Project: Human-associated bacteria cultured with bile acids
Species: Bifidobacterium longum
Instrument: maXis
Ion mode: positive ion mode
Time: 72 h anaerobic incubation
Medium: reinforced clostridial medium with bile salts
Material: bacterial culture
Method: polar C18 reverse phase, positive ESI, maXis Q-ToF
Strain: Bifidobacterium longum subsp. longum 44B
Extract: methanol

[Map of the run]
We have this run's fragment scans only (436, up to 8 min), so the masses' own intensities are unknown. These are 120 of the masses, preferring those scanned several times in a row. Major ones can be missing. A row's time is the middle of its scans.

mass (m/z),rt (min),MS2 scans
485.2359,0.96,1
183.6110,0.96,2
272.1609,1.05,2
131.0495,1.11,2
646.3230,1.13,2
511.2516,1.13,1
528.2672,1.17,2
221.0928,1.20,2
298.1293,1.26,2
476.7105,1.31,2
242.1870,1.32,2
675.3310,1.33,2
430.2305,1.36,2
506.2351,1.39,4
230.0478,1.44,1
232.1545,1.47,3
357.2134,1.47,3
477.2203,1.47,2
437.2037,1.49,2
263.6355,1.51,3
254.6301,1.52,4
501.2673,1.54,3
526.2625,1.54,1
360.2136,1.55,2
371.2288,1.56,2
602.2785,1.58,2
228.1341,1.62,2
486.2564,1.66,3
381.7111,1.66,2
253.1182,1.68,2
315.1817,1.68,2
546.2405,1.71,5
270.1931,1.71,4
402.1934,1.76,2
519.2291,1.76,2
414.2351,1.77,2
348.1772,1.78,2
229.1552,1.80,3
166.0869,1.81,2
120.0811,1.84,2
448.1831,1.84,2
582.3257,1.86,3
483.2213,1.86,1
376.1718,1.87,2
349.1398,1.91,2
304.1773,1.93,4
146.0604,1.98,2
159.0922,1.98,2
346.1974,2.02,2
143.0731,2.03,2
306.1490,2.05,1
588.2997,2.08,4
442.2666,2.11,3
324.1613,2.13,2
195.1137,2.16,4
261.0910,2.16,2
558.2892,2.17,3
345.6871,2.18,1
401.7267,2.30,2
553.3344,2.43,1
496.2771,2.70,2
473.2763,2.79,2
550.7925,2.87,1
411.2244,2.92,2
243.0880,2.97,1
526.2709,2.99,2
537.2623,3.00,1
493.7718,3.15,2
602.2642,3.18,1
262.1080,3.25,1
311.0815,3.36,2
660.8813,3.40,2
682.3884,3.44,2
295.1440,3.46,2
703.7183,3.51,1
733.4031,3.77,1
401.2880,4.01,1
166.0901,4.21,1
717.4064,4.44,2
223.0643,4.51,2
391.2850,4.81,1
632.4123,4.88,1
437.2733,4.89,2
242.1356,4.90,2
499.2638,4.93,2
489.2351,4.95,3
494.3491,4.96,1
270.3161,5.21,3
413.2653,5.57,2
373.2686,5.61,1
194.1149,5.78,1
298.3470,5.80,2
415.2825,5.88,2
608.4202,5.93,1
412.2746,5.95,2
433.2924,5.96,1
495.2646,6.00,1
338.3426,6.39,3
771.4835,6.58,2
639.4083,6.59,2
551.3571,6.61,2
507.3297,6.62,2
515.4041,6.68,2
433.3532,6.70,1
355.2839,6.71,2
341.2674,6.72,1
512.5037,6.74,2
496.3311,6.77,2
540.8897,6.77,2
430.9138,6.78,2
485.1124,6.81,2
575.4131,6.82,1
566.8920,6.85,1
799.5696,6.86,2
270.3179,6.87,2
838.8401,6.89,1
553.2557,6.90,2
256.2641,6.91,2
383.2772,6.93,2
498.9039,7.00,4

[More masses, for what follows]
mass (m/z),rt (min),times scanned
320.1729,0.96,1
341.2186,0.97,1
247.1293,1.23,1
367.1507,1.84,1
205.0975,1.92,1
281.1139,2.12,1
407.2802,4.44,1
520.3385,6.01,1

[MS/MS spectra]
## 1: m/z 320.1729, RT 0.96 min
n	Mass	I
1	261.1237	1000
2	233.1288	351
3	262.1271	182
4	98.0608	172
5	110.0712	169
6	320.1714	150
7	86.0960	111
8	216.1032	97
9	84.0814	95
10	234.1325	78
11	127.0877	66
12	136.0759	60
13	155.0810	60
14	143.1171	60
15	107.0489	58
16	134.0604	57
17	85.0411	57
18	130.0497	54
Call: Tentatively N=C(N)NCCCC1NC(=O)C(Cc2ccc(O)cc2)NC1=O or a related isomer (C15H21N5O3, [M+H]+). (p = 0.61).
Peaks: 84.0814 C5H10N+ | 86.0960 C5H12N+ | 98.0608 C5H8NO+ | 107.0489 C7H7O+ | 110.0712 C5H8N3+ | 130.0497 C5H8NO3+ | 134.0604 C8H8NO+ | 136.0759 C8H10NO+ | 143.1171 C7H15N2O+ | 155.0810 C7H11N2O2+ | 233.1288 C13H17N2O2+ | 261.1237 C14H17N2O3+ | 320.1714 C15H22N5O3+ precursor

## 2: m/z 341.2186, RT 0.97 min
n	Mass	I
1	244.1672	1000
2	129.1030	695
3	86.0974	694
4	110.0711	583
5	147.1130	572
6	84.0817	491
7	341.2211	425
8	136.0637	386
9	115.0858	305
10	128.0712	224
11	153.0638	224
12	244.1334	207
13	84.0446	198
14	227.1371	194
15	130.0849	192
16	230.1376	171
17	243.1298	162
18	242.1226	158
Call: Likely prolylprolyllysine, NCCCCC(NC(=O)C1CCCN1C(=O)C1CCCN1)C(=O)O or a close isomer (C16H28N4O4, [M+H]+). A better scan would help confirm this. (p = 0.71).
Candidates for C16H28N4O4 [M+H]+, with the chance of each: 0.32 prolylprolyllysine, NCCCCC(NC(=O)C1CCCN1C(=O)C1CCCN1)C(=O)O | 0.68 other
Peaks: 84.0446 C4H6NO+ | 84.0817 C5H10N+ | 110.0711 C5H8N3+ | 115.0858 C5H11N2O+ | 128.0712 C6H10NO2+ | 129.1030 C6H13N2O+ | 136.0637 C7H8N2O+• | 147.1130 C6H15N2O2+ | 244.1334 C15H18NO2+ | 341.2211 C16H29N4O4+ precursor

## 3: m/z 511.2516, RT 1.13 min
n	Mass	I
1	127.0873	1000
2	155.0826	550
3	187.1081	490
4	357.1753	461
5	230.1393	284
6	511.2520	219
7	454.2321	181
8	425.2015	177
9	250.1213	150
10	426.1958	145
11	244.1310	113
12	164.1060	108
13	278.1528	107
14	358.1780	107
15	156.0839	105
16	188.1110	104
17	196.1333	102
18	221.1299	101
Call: Tentatively CC(NC(=O)C1CCCN1C(=O)CNC(=O)C1CC(O)CN1C(=O)C1CCCN1C(=O)CN)C(=O)O or a related isomer (C22H34N6O8, [M+H]+). (p = 0.68).
Peaks: 127.0873 C6H11N2O+ | 187.1081 C8H15N2O3+ | 196.1333 C11H18NO2+ | 357.1753 C15H25N4O6+ | 425.2015 C19H29N4O7+ | 426.1958 C18H28N5O7+ | 454.2321 C20H32N5O7+ | 511.2520 C22H35N6O8+ precursor

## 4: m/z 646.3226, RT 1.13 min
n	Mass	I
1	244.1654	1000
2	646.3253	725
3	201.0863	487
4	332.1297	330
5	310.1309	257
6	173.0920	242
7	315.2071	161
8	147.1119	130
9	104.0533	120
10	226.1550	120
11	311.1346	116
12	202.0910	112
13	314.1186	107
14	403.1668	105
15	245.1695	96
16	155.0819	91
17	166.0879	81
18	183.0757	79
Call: Likely CSCCC(NC(=O)C(C)NC(=O)C(N)CCC(=O)O)C(=O)NC(C)C(=O)N1CCCC1C(=O)NC(CCCCN)C(=O)O or a close isomer (C27H47N7O9S, [M+H]+). (p = 0.71). Likely class: Polypeptides.
Peaks: 104.0533 C4H10NS+ | 147.1119 C6H15N2O2+ | 155.0819 C7H11N2O2+ | 173.0920 C7H13N2O3+ | 183.0757 C8H11N2O3+ | 201.0863 C8H13N2O4+ | 226.1550 C11H20N3O2+ | 244.1654 C11H22N3O3+ | 315.2071 C19H27N2O2+ | 646.3253 C27H48N7O9S+ precursor

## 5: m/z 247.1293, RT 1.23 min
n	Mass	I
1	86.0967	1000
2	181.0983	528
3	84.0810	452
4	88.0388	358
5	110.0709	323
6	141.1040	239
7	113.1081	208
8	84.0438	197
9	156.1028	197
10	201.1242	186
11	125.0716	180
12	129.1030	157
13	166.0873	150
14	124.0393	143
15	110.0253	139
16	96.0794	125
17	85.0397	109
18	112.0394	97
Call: Likely aspartylleucine, CC(C)CC(NC(=O)C(N)CC(=O)O)C(=O)O or a close isomer (C10H18N2O5, [M+H]+). (p = 0.79). Likely class: Carboxylic acids and derivatives.
Candidates for C10H18N2O5 [M+H]+, with the chance of each: 0.37 aspartylleucine, CC(C)CC(NC(=O)C(N)CC(=O)O)C(=O)O | 0.04 Asp-Ile, CCC(C)C(NC(=O)C(N)CC(=O)O)C(=O)O | 0.59 other
Peaks: 84.0438 C4H6NO+ | 84.0810 C5H10N+ | 85.0397 C3H5N2O+ | 86.0967 C5H12N+ | 88.0388 C3H6NO2+ | 112.0394 C5H6NO2+ | 113.1081 C6H13N2+ | 124.0393 C6H6NO2+ | 125.0716 C6H9N2O+ | 129.1030 C6H13N2O+ | 156.1028 C8H14NO2+ | 201.1242 C9H17N2O3+

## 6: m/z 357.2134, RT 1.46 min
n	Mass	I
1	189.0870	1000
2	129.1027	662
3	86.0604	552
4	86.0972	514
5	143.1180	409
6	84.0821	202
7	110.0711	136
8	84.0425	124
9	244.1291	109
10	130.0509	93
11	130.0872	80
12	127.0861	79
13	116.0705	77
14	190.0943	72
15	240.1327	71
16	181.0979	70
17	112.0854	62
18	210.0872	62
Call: Tentatively Ile-Pro-Gln, CCC(C)C(N)C(=O)N1CCCC1C(=O)NC(CCC(N)=O)C(=O)O or a related isomer (C16H28N4O5, [M+H]+). A better scan would help confirm this. (p = 0.52).
Candidates for C16H28N4O5 [M+H]+, with the chance of each: 0.35 Ile-Pro-Gln, CCC(C)C(N)C(=O)N1CCCC1C(=O)NC(CCC(N)=O)C(=O)O | 0.18 Leu-Pro-Gln, CC(C)CC(N)C(=O)N1CCCC1C(=O)NC(CCC(N)=O)C(=O)O | 0.47 other
Peaks: 86.0604 C4H8NO+ | 86.0972 C5H12N+ | 110.0711 C5H8N3+ | 116.0705 C5H10NO2+ | 127.0861 C6H11N2O+ | 129.1027 C6H13N2O+ | 143.1180 C7H15N2O+ | 181.0979 C9H13N2O2+ | 189.0870 C7H13N2O4+ | 210.0872 C9H12N3O3+ | 244.1291 C10H18N3O4+

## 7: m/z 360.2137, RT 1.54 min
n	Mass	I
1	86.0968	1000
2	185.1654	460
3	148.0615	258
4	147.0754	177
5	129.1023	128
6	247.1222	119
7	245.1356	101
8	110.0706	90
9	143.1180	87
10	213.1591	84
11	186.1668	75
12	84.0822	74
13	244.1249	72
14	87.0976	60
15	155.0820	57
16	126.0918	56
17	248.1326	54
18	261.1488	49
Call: Tentatively Leu-Val-Glu, CC(C)CC(N)C(=O)NC(C(=O)NC(CCC(=O)O)C(=O)O)C(C)C or a related isomer (C16H29N3O6, [M+H]+). (p = 0.52).
Candidates for C16H29N3O6 [M+H]+, with the chance of each: 0.29 Leu-Val-Glu, CC(C)CC(N)C(=O)NC(C(=O)NC(CCC(=O)O)C(=O)O)C(C)C | 0.13 Ile-Val-Glu, CCC(C)C(N)C(=O)NC(C(=O)NC(CCC(=O)O)C(=O)O)C(C)C | 0.58 other
Peaks: 86.0968 C5H12N+ | 110.0706 C5H8N3+ | 126.0918 C7H12NO+ | 129.1023 C6H13N2O+ | 143.1180 C7H15N2O+ | 155.0820 C7H11N2O2+ | 185.1654 C10H21N2O+ | 213.1591 C11H21N2O2+

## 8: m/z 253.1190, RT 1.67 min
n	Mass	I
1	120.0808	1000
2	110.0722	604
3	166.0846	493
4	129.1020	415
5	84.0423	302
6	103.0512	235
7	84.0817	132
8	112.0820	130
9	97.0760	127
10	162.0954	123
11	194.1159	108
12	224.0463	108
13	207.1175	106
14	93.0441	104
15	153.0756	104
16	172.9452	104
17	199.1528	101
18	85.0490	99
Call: Tentatively Ser-phe, NC(CO)C(=O)NC(Cc1ccccc1)C(=O)O or a related isomer (C12H16N2O4, [M+H]+). (p = 0.67).
Candidates for C12H16N2O4 [M+H]+, with the chance of each: 0.23 Ser-phe, NC(CO)C(=O)NC(Cc1ccccc1)C(=O)O | 0.11 H-Phe-Ser-OH, NC(Cc1ccccc1)C(=O)NC(CO)C(=O)O | 0.66 other
Peaks: 84.0817 C5H10N+ | 93.0441 C5H5N2+ | 97.0760 C5H9N2+ | 120.0808 C8H10N+ | 129.1020 C6H13N2O+

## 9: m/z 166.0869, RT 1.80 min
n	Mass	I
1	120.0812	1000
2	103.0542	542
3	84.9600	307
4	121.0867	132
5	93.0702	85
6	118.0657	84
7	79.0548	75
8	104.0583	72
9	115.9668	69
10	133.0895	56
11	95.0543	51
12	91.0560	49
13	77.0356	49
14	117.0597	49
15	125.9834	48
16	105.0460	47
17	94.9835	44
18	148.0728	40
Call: Likely Phenylalanine, NC(Cc1ccccc1)C(=O)O (C9H11NO2, [M+H]+). (p = 0.84). Likely class: Carboxylic acids and derivatives. A better scan would help confirm this.
Candidates for C9H11NO2 [M+H]+, with the chance of each: 0.84 Phenylalanine, NC(Cc1ccccc1)C(=O)O | 0.16 other
Peaks: 79.0548 C6H7+ (*c1ccccc1) | 93.0702 C7H9+ (*Cc1ccccc1) | 103.0542 C8H7+ | 118.0657 C8H8N+ | 120.0812 C8H10N+ phenylalanine immonium

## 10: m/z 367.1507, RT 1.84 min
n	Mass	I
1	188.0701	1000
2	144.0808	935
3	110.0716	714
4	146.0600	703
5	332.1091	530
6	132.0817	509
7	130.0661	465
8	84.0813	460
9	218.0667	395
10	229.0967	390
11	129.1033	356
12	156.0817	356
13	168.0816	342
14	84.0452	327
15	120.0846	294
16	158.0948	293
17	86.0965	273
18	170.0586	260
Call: Tentatively 1-beta-D-Glucopyranosyl-L-tryptophan, NC(Cc1cn(C2OC(CO)C(O)C(O)C2O)c2ccccc12)C(=O)O (C17H22N2O7, [M+H]+). (p = 0.63).
Candidates for C17H22N2O7 [M+H]+, with the chance of each: 0.63 1-beta-D-Glucopyranosyl-L-tryptophan, NC(Cc1cn(C2OC(CO)C(O)C(O)C2O)c2ccccc12)C(=O)O | 0.37 other
Peaks: 84.0452 C4H6NO+ | 84.0813 C5H10N+ | 86.0965 C5H12N+ | 130.0661 C9H8N+ | 132.0817 C9H10N+ | 144.0808 C10H10N+ | 146.0600 C9H8NO+ | 156.0817 C11H10N+ | 168.0816 C12H10N+ | 188.0701 C11H10NO2+ | 218.0667 C8H12NO6+ | 229.0967 C13H13N2O2+

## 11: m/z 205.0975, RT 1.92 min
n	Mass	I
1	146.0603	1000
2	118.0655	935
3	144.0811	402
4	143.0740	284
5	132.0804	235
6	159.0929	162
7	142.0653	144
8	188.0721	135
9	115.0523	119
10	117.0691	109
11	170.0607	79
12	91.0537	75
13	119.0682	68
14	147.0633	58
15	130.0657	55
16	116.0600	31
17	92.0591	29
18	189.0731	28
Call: [M+H]+, C11H12N2O2, NC(Cc1c[nH]c2ccccc12)C(=O)O, Tryptophan [level 2]. Class: Organoheterocyclic compounds / Indoles and derivatives.
Peaks: 91.0537 C7H7+ | 117.0691 C9H9+ | 118.0655 C8H8N+ (*c1c[nH]c2ccccc12) | 130.0657 C9H8N+ indolylmethyl (quinolinium) | 132.0804 C9H10N+ (*Cc1c[nH]c2ccccc12) | 142.0653 C10H8N+ | 144.0811 C10H10N+ | 146.0603 C9H8NO+ | 170.0607 C11H8NO+

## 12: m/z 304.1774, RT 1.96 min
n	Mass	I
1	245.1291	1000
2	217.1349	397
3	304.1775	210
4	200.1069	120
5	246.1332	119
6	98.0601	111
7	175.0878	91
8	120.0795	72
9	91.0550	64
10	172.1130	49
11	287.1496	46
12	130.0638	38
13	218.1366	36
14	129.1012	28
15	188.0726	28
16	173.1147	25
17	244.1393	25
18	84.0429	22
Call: Likely N=C(N)NCCCC1NC(=O)C(Cc2ccccc2)NC1=O or a close isomer (C15H21N5O2, [M+H]+). (p = 0.74). Likely class: Carboxylic acids and derivatives.
Peaks: 91.0550 C7H7+ | 98.0601 C5H8NO+ | 172.1130 C12H14N+ | 200.1069 C13H14NO+ | 245.1291 C14H17N2O2+ | 287.1496 C15H19N4O2+ | 304.1775 C15H22N5O2+ precursor

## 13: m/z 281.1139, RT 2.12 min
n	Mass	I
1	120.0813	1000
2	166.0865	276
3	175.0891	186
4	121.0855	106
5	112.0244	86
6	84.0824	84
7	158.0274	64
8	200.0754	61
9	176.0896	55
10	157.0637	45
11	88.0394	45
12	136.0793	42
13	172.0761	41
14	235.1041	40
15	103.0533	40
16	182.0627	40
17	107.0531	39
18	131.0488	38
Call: [M+H]+ of C13H16N2O5: Asp-Phe, NC(CC(=O)O)C(=O)NC(Cc1ccccc1)C(=O)O, or an isomer much like it. (p = 0.94). Likely class: Carboxylic acids and derivatives.
Peaks: 88.0394 C3H6NO2+ | 112.0244 CH6NO5+ | 120.0813 C8H10N+ | 166.0865 C9H12NO2+ | 172.0761 C11H10NO+

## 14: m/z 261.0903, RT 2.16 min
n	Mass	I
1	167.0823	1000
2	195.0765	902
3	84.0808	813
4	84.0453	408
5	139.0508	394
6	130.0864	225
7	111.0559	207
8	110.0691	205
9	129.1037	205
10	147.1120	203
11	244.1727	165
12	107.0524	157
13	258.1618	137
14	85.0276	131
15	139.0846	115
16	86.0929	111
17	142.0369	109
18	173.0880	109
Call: Tentatively PyroGlu-Met, CSCCC(NC(=O)C1CCC(=O)N1)C(=O)O or a related isomer (C10H16N2O4S, [M+H]+). A better scan would help confirm this. (p = 0.54).
Candidates for C10H16N2O4S [M+H]+, with the chance of each: 0.11 PyroGlu-Met, CSCCC(NC(=O)C1CCC(=O)N1)C(=O)O | 0.89 other
Peaks: 84.0453 C4H6NO+ | 84.0808 C5H10N+ | 85.0276 C4H5O2+ | 107.0524 C4H11OS+ | 111.0559 C5H7N2O+ | 130.0864 C6H12NO2+ | 139.0508 C6H7N2O2+ | 142.0369 C5H6N2O3+• | 147.1120 C6H15N2O2+ | 167.0823 C8H11N2O2+ | 195.0765 C9H11N2O3+

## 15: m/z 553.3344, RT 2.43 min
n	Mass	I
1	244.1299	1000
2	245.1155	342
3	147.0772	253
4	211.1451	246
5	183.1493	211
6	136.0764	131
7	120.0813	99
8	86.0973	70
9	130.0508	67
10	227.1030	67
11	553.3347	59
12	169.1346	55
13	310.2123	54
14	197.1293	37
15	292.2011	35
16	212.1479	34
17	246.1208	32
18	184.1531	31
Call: Tentatively CC(C)CC(N)C(=O)N1CCCC1C(=O)NC(C(=O)N1CCCC1C(=O)NC(CCC(N)=O)C(=O)O)C(C)C or a related isomer (C26H44N6O7, [M+H]+). (p = 0.58).
Peaks: 86.0973 C5H12N+ | 120.0813 C8H10N+ | 130.0508 C5H8NO3+ | 136.0764 C8H10NO+ | 147.0772 C5H11N2O3+ | 183.1493 C10H19N2O+ | 211.1451 C11H19N2O2+ | 244.1299 C10H18N3O4+ | 245.1155 C11H13N6O+ | 310.2123 C16H28N3O3+ | 553.3347 C26H45N6O7+ precursor

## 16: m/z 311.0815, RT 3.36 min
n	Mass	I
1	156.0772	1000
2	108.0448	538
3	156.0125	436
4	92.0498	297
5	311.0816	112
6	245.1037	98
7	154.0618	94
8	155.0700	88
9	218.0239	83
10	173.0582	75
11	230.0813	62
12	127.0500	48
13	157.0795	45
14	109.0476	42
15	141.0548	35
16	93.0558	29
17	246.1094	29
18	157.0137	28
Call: Likely Sulfadimethoxine, COc1cc(NS(=O)(=O)c2ccc(N)cc2)nc(OC)n1 (C12H14N4O4S, [M+H]+). (p = 0.79). Likely class: Benzene and substituted derivatives.
Candidates for C12H14N4O4S [M+H]+, with the chance of each: 0.79 Sulfadimethoxine, COc1cc(NS(=O)(=O)c2ccc(N)cc2)nc(OC)n1 | 0.09 sulphamoprine, COc1cc(OC)nc(NS(=O)(=O)c2ccc(N)cc2)n1 | 0.05 Sulfadoxine, COc1ncnc(NS(=O)(=O)c2ccc(N)cc2)c1OC | 0.07 other
Peaks: 92.0498 C6H6N+ (*c1ccc(N)cc1) | 108.0448 C6H6NO+ | 127.0500 C5H7N2O2+ | 154.0618 C6H8N3O2+ (*Nc1cc(OC)nc(OC)n1) | 155.0700 C8H11O3+ | 156.0772 C6H10N3O2+ (*Nc1cc(OC)nc(OC)n1) | 218.0239 C6H8N3O4S+ (*S(=O)(=O)Nc1cc(OC)nc(OC)n1) | 245.1037 C12H13N4O2+ | 311.0816 C12H15N4O4S+ precursor

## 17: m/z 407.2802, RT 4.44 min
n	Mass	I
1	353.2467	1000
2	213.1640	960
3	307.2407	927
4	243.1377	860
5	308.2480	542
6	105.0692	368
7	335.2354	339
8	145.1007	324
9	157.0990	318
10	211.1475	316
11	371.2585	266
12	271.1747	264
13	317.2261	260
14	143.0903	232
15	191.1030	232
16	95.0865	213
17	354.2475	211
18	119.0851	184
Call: Likely 3-alpha-7-beta-12-keto, CC(CCC(=O)O)C1CCC2C3C(O)CC4CC(O)CCC4(C)C3CC(=O)C12C (C24H38O5, [M+H]+). (p = 0.74). Likely class: Steroids and steroid derivatives.
Candidates for C24H38O5 [M+H]+, with the chance of each: 0.74 3-alpha-7-beta-12-keto, CC(CCC(=O)O)C1CCC2C3C(O)CC4CC(O)CCC4(C)C3CC(=O)C12C | 0.03 CC(CCC(=O)O)C1CC(=O)C2C3CCC4CC(O)CCC4(C)C3CC(O)C12C | 0.23 other
Peaks: 95.0865 C7H11+ | 105.0692 C8H9+ | 119.0851 C9H11+ | 145.1007 C11H13+ | 211.1475 C16H19+ | 213.1640 C16H21+ | 307.2407 C23H31+ | 308.2480 C23H32+• | 317.2261 C24H29+ | 335.2354 C24H31O+ | 353.2467 C24H33O2+ | 371.2585 C24H35O3+

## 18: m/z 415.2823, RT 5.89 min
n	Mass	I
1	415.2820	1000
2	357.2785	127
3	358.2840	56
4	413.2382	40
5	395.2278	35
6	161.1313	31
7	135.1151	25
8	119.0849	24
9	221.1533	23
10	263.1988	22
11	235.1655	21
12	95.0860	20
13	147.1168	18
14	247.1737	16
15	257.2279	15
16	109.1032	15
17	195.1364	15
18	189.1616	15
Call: [M+Na]+ of C24H40O4: ChenoDeoxyCholic acid, CC(CCC(=O)O)C1CCC2C3C(O)CC4CC(O)CCC4(C)C3CCC12C, or an isomer much like it. (p = 0.92). Likely class: Steroids and steroid derivatives.
Peaks: 95.0860 C7H11+ | 119.0849 C9H11+ | 147.1168 C11H15+ | 195.1364 C10H20NaO2+ | 221.1533 C14H21O2+ | 235.1655 C13H24NaO2+ | 263.1988 C15H28NaO2+ | 357.2785 C24H37O2+ | 415.2820 C24H40NaO4+ precursor

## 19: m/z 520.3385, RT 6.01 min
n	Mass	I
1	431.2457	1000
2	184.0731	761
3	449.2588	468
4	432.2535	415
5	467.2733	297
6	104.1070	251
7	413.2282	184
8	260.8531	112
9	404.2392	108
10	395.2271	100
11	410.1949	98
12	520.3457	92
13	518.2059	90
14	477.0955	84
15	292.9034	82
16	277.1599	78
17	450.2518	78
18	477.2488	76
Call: lysophosphatidylcholine; LPC 18:2; C26H50NO7P; [M+H]+.
Peaks: 104.1070 C5H14NO+ | 184.0731 C5H15NO4P+ | 277.1599 C20H21O+ | 432.2535 C21H39NO6P+ | 520.3457 C26H51NO7P+ precursor

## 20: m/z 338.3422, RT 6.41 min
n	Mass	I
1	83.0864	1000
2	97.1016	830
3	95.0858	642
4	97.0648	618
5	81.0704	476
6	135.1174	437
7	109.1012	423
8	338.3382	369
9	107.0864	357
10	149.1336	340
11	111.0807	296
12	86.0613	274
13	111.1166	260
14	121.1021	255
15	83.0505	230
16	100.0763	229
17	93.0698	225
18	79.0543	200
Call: Level 3: C22H43NO | [M+H]+ | FA 22:1 amide or isomer. Belongs to fatty acid amide.
Peaks: 81.0704 C6H9+ | 83.0864 C6H11+ | 93.0698 C7H9+ | 95.0858 C7H11+ | 97.0648 C6H9O+ | 97.1016 C7H13+ | 100.0763 C5H10NO+ | 107.0864 C8H11+ | 109.1012 C8H13+ | 111.0807 C7H11O+ | 111.1166 C8H15+ | 121.1021 C9H13+ | 135.1174 C10H15+ | 338.3382 C22H44NO+ precursor

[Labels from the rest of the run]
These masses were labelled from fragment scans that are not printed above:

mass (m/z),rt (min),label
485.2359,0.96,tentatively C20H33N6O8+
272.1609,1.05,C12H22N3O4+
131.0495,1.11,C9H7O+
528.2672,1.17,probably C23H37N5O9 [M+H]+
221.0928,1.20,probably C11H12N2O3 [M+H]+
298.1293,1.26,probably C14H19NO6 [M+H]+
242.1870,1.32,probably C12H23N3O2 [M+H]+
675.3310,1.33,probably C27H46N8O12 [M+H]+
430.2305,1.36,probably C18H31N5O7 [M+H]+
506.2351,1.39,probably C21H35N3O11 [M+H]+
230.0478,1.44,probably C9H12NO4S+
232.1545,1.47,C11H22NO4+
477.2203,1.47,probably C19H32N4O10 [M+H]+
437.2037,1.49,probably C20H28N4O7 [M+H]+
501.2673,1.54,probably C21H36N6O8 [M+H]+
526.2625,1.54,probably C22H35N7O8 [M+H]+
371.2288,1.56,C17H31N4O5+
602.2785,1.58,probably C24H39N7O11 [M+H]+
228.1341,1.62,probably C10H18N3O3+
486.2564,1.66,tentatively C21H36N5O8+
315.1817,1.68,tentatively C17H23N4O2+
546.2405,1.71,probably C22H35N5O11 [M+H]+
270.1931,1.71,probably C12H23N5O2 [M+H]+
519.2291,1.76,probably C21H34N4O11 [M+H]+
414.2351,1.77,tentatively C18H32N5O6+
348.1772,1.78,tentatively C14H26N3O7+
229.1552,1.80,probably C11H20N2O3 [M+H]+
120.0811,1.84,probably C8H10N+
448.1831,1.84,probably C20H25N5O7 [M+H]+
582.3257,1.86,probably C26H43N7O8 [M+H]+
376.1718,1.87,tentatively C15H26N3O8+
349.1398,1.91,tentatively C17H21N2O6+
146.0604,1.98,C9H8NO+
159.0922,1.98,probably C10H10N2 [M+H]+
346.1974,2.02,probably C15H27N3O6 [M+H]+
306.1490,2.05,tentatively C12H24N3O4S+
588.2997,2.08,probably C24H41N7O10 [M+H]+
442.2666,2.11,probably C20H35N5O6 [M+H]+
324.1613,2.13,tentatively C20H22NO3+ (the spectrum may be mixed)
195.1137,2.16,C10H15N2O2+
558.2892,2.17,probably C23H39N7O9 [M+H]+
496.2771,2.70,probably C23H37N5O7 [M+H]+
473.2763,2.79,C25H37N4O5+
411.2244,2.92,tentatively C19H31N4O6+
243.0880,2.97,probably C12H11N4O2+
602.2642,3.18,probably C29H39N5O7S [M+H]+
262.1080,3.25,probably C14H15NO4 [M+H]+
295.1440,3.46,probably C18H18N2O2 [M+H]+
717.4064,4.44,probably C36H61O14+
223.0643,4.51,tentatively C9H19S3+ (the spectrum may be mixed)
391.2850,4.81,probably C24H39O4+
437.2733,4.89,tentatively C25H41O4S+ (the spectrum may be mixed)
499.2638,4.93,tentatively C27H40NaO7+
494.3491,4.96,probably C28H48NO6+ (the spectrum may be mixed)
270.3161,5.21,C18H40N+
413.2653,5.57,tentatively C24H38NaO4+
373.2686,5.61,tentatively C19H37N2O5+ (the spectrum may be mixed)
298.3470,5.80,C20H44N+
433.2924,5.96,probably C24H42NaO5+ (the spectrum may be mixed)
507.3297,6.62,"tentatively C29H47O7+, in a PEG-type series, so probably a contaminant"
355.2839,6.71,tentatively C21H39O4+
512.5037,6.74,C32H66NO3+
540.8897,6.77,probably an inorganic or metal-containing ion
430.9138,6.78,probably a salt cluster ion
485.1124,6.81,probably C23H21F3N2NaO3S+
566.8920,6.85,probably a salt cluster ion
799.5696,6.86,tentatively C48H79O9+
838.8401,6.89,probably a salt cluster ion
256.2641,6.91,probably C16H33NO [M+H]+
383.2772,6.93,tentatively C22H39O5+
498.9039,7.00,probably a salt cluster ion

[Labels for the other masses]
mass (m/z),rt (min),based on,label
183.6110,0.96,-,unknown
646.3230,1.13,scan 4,"likely CSCCC(NC(=O)C(C)NC(=O)C(N)CCC(=O)O)C(=O)NC(C)C(=O)N1CCCC1C(=O)NC(CCCCN)C(=O)O or an isomer, C27H47N7O9S [M+H]+"
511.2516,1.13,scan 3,"tentatively CC(NC(=O)C1CCCN1C(=O)CNC(=O)C1CC(O)CN1C(=O)C1CCCN1C(=O)CN)C(=O)O or an isomer, C22H34N6O8 [M+H]+"
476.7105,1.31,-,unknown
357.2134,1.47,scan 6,"tentatively Ile-Pro-Gln or an isomer, C16H28N4O5 [M+H]+"
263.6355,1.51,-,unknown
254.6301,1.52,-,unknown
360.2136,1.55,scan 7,"tentatively Leu-Val-Glu or an isomer, C16H29N3O6 [M+H]+"
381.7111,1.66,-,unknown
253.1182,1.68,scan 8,"tentatively Ser-phe or an isomer, C12H16N2O4 [M+H]+"
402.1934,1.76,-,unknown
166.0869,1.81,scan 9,"likely Phenylalanine, C9H11NO2 [M+H]+"
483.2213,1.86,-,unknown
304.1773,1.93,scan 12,"likely N=C(N)NCCCC1NC(=O)C(Cc2ccccc2)NC1=O or an isomer, C15H21N5O2 [M+H]+"
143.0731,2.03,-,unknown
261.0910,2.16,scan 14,"tentatively PyroGlu-Met or an isomer, C10H16N2O4S [M+H]+"
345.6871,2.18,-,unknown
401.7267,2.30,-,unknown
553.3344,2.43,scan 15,"tentatively CC(C)CC(N)C(=O)N1CCCC1C(=O)NC(C(=O)N1CCCC1C(=O)NC(CCC(N)=O)C(=O)O)C(C)C or an isomer, C26H44N6O7 [M+H]+"
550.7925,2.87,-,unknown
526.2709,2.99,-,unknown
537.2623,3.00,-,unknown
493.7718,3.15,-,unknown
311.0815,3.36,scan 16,"likely Sulfadimethoxine, C12H14N4O4S [M+H]+, often an added standard"
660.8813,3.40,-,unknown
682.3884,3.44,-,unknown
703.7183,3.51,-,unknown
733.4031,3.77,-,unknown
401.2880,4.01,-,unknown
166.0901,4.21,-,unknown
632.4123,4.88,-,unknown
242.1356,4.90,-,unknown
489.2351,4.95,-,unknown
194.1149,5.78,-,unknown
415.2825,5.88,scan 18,"ChenoDeoxyCholic acid or an isomer, C24H40O4 [M+Na]+"
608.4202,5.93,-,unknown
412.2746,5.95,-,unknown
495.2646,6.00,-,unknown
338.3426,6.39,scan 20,"tentatively FA 22:1 amide or an isomer, C22H43NO [M+H]+, usually a lab contaminant"
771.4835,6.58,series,"probably an ethoxylated polymer, in a series with steps of C2H4O"
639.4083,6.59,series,"probably an ethoxylated polymer, in a series with steps of C2H4O"
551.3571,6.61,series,"probably an ethoxylated polymer, in a series with steps of C2H4O"
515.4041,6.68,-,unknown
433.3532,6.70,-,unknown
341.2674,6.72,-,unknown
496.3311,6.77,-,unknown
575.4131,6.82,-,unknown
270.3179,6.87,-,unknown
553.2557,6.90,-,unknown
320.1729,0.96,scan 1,"tentatively N=C(N)NCCCC1NC(=O)C(Cc2ccc(O)cc2)NC1=O or an isomer, C15H21N5O3 [M+H]+"
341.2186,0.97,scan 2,"likely prolylprolyllysine or an isomer, C16H28N4O4 [M+H]+"
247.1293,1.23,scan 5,"likely aspartylleucine or an isomer, C10H18N2O5 [M+H]+"
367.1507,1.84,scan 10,"tentatively 1-beta-D-Glucopyranosyl-L-tryptophan, C17H22N2O7 [M+H]+"
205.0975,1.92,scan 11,"putatively Tryptophan, C11H12N2O2 [M+H]+"
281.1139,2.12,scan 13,"Asp-Phe or an isomer, C13H16N2O5 [M+H]+"
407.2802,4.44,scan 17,"likely 3-alpha-7-beta-12-keto, C24H38O5 [M+H]+"
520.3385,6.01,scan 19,"LPC 18:2, C26H50NO7P [M+H]+"

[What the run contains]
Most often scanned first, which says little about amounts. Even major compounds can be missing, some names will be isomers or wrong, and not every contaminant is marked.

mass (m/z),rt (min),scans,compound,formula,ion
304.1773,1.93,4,likely N=C(N)NCCCC1NC(=O)C(Cc2ccccc2)NC1=O or an isomer,C15H21N5O2,[M+H]+
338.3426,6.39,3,"tentatively FA 22:1 amide or an isomer, usually a lab contaminant",C22H43NO,[M+H]+
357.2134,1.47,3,tentatively Ile-Pro-Gln or an isomer,C16H28N4O5,[M+H]+
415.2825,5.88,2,ChenoDeoxyCholic acid or an isomer,C24H40O4,[M+Na]+
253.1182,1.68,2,tentatively Ser-phe or an isomer,C12H16N2O4,[M+H]+
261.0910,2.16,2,tentatively PyroGlu-Met or an isomer,C10H16N2O4S,[M+H]+
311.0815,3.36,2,"likely Sulfadimethoxine, often an added standard",C12H14N4O4S,[M+H]+
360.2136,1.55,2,tentatively Leu-Val-Glu or an isomer,C16H29N3O6,[M+H]+
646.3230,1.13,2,likely CSCCC(NC(=O)C(C)NC(=O)C(N)CCC(=O)O)C(=O)NC(C)C(=O)N1CCCC1C(=O)NC(CCCCN)C(=O)O or an isomer,C27H47N7O9S,[M+H]+
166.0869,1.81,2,likely Phenylalanine,C9H11NO2,[M+H]+
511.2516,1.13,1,tentatively CC(NC(=O)C1CCCN1C(=O)CNC(=O)C1CC(O)CN1C(=O)C1CCCN1C(=O)CN)C(=O)O or an isomer,C22H34N6O8,[M+H]+
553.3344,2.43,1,tentatively CC(C)CC(N)C(=O)N1CCCC1C(=O)NC(C(=O)N1CCCC1C(=O)NC(CCC(N)=O)C(=O)O)C(C)C or an isomer,C26H44N6O7,[M+H]+
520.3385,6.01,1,LPC 18:2,C26H50NO7P,[M+H]+
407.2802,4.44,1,likely 3-alpha-7-beta-12-keto,C24H38O5,[M+H]+
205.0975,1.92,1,putatively Tryptophan,C11H12N2O2,[M+H]+
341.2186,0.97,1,likely prolylprolyllysine or an isomer,C16H28N4O4,[M+H]+
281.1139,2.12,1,Asp-Phe or an isomer,C13H16N2O5,[M+H]+
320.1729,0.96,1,tentatively N=C(N)NCCCC1NC(=O)C(Cc2ccc(O)cc2)NC1=O or an isomer,C15H21N5O3,[M+H]+
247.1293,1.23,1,likely aspartylleucine or an isomer,C10H18N2O5,[M+H]+
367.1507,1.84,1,tentatively 1-beta-D-Glucopyranosyl-L-tryptophan,C17H22N2O7,[M+H]+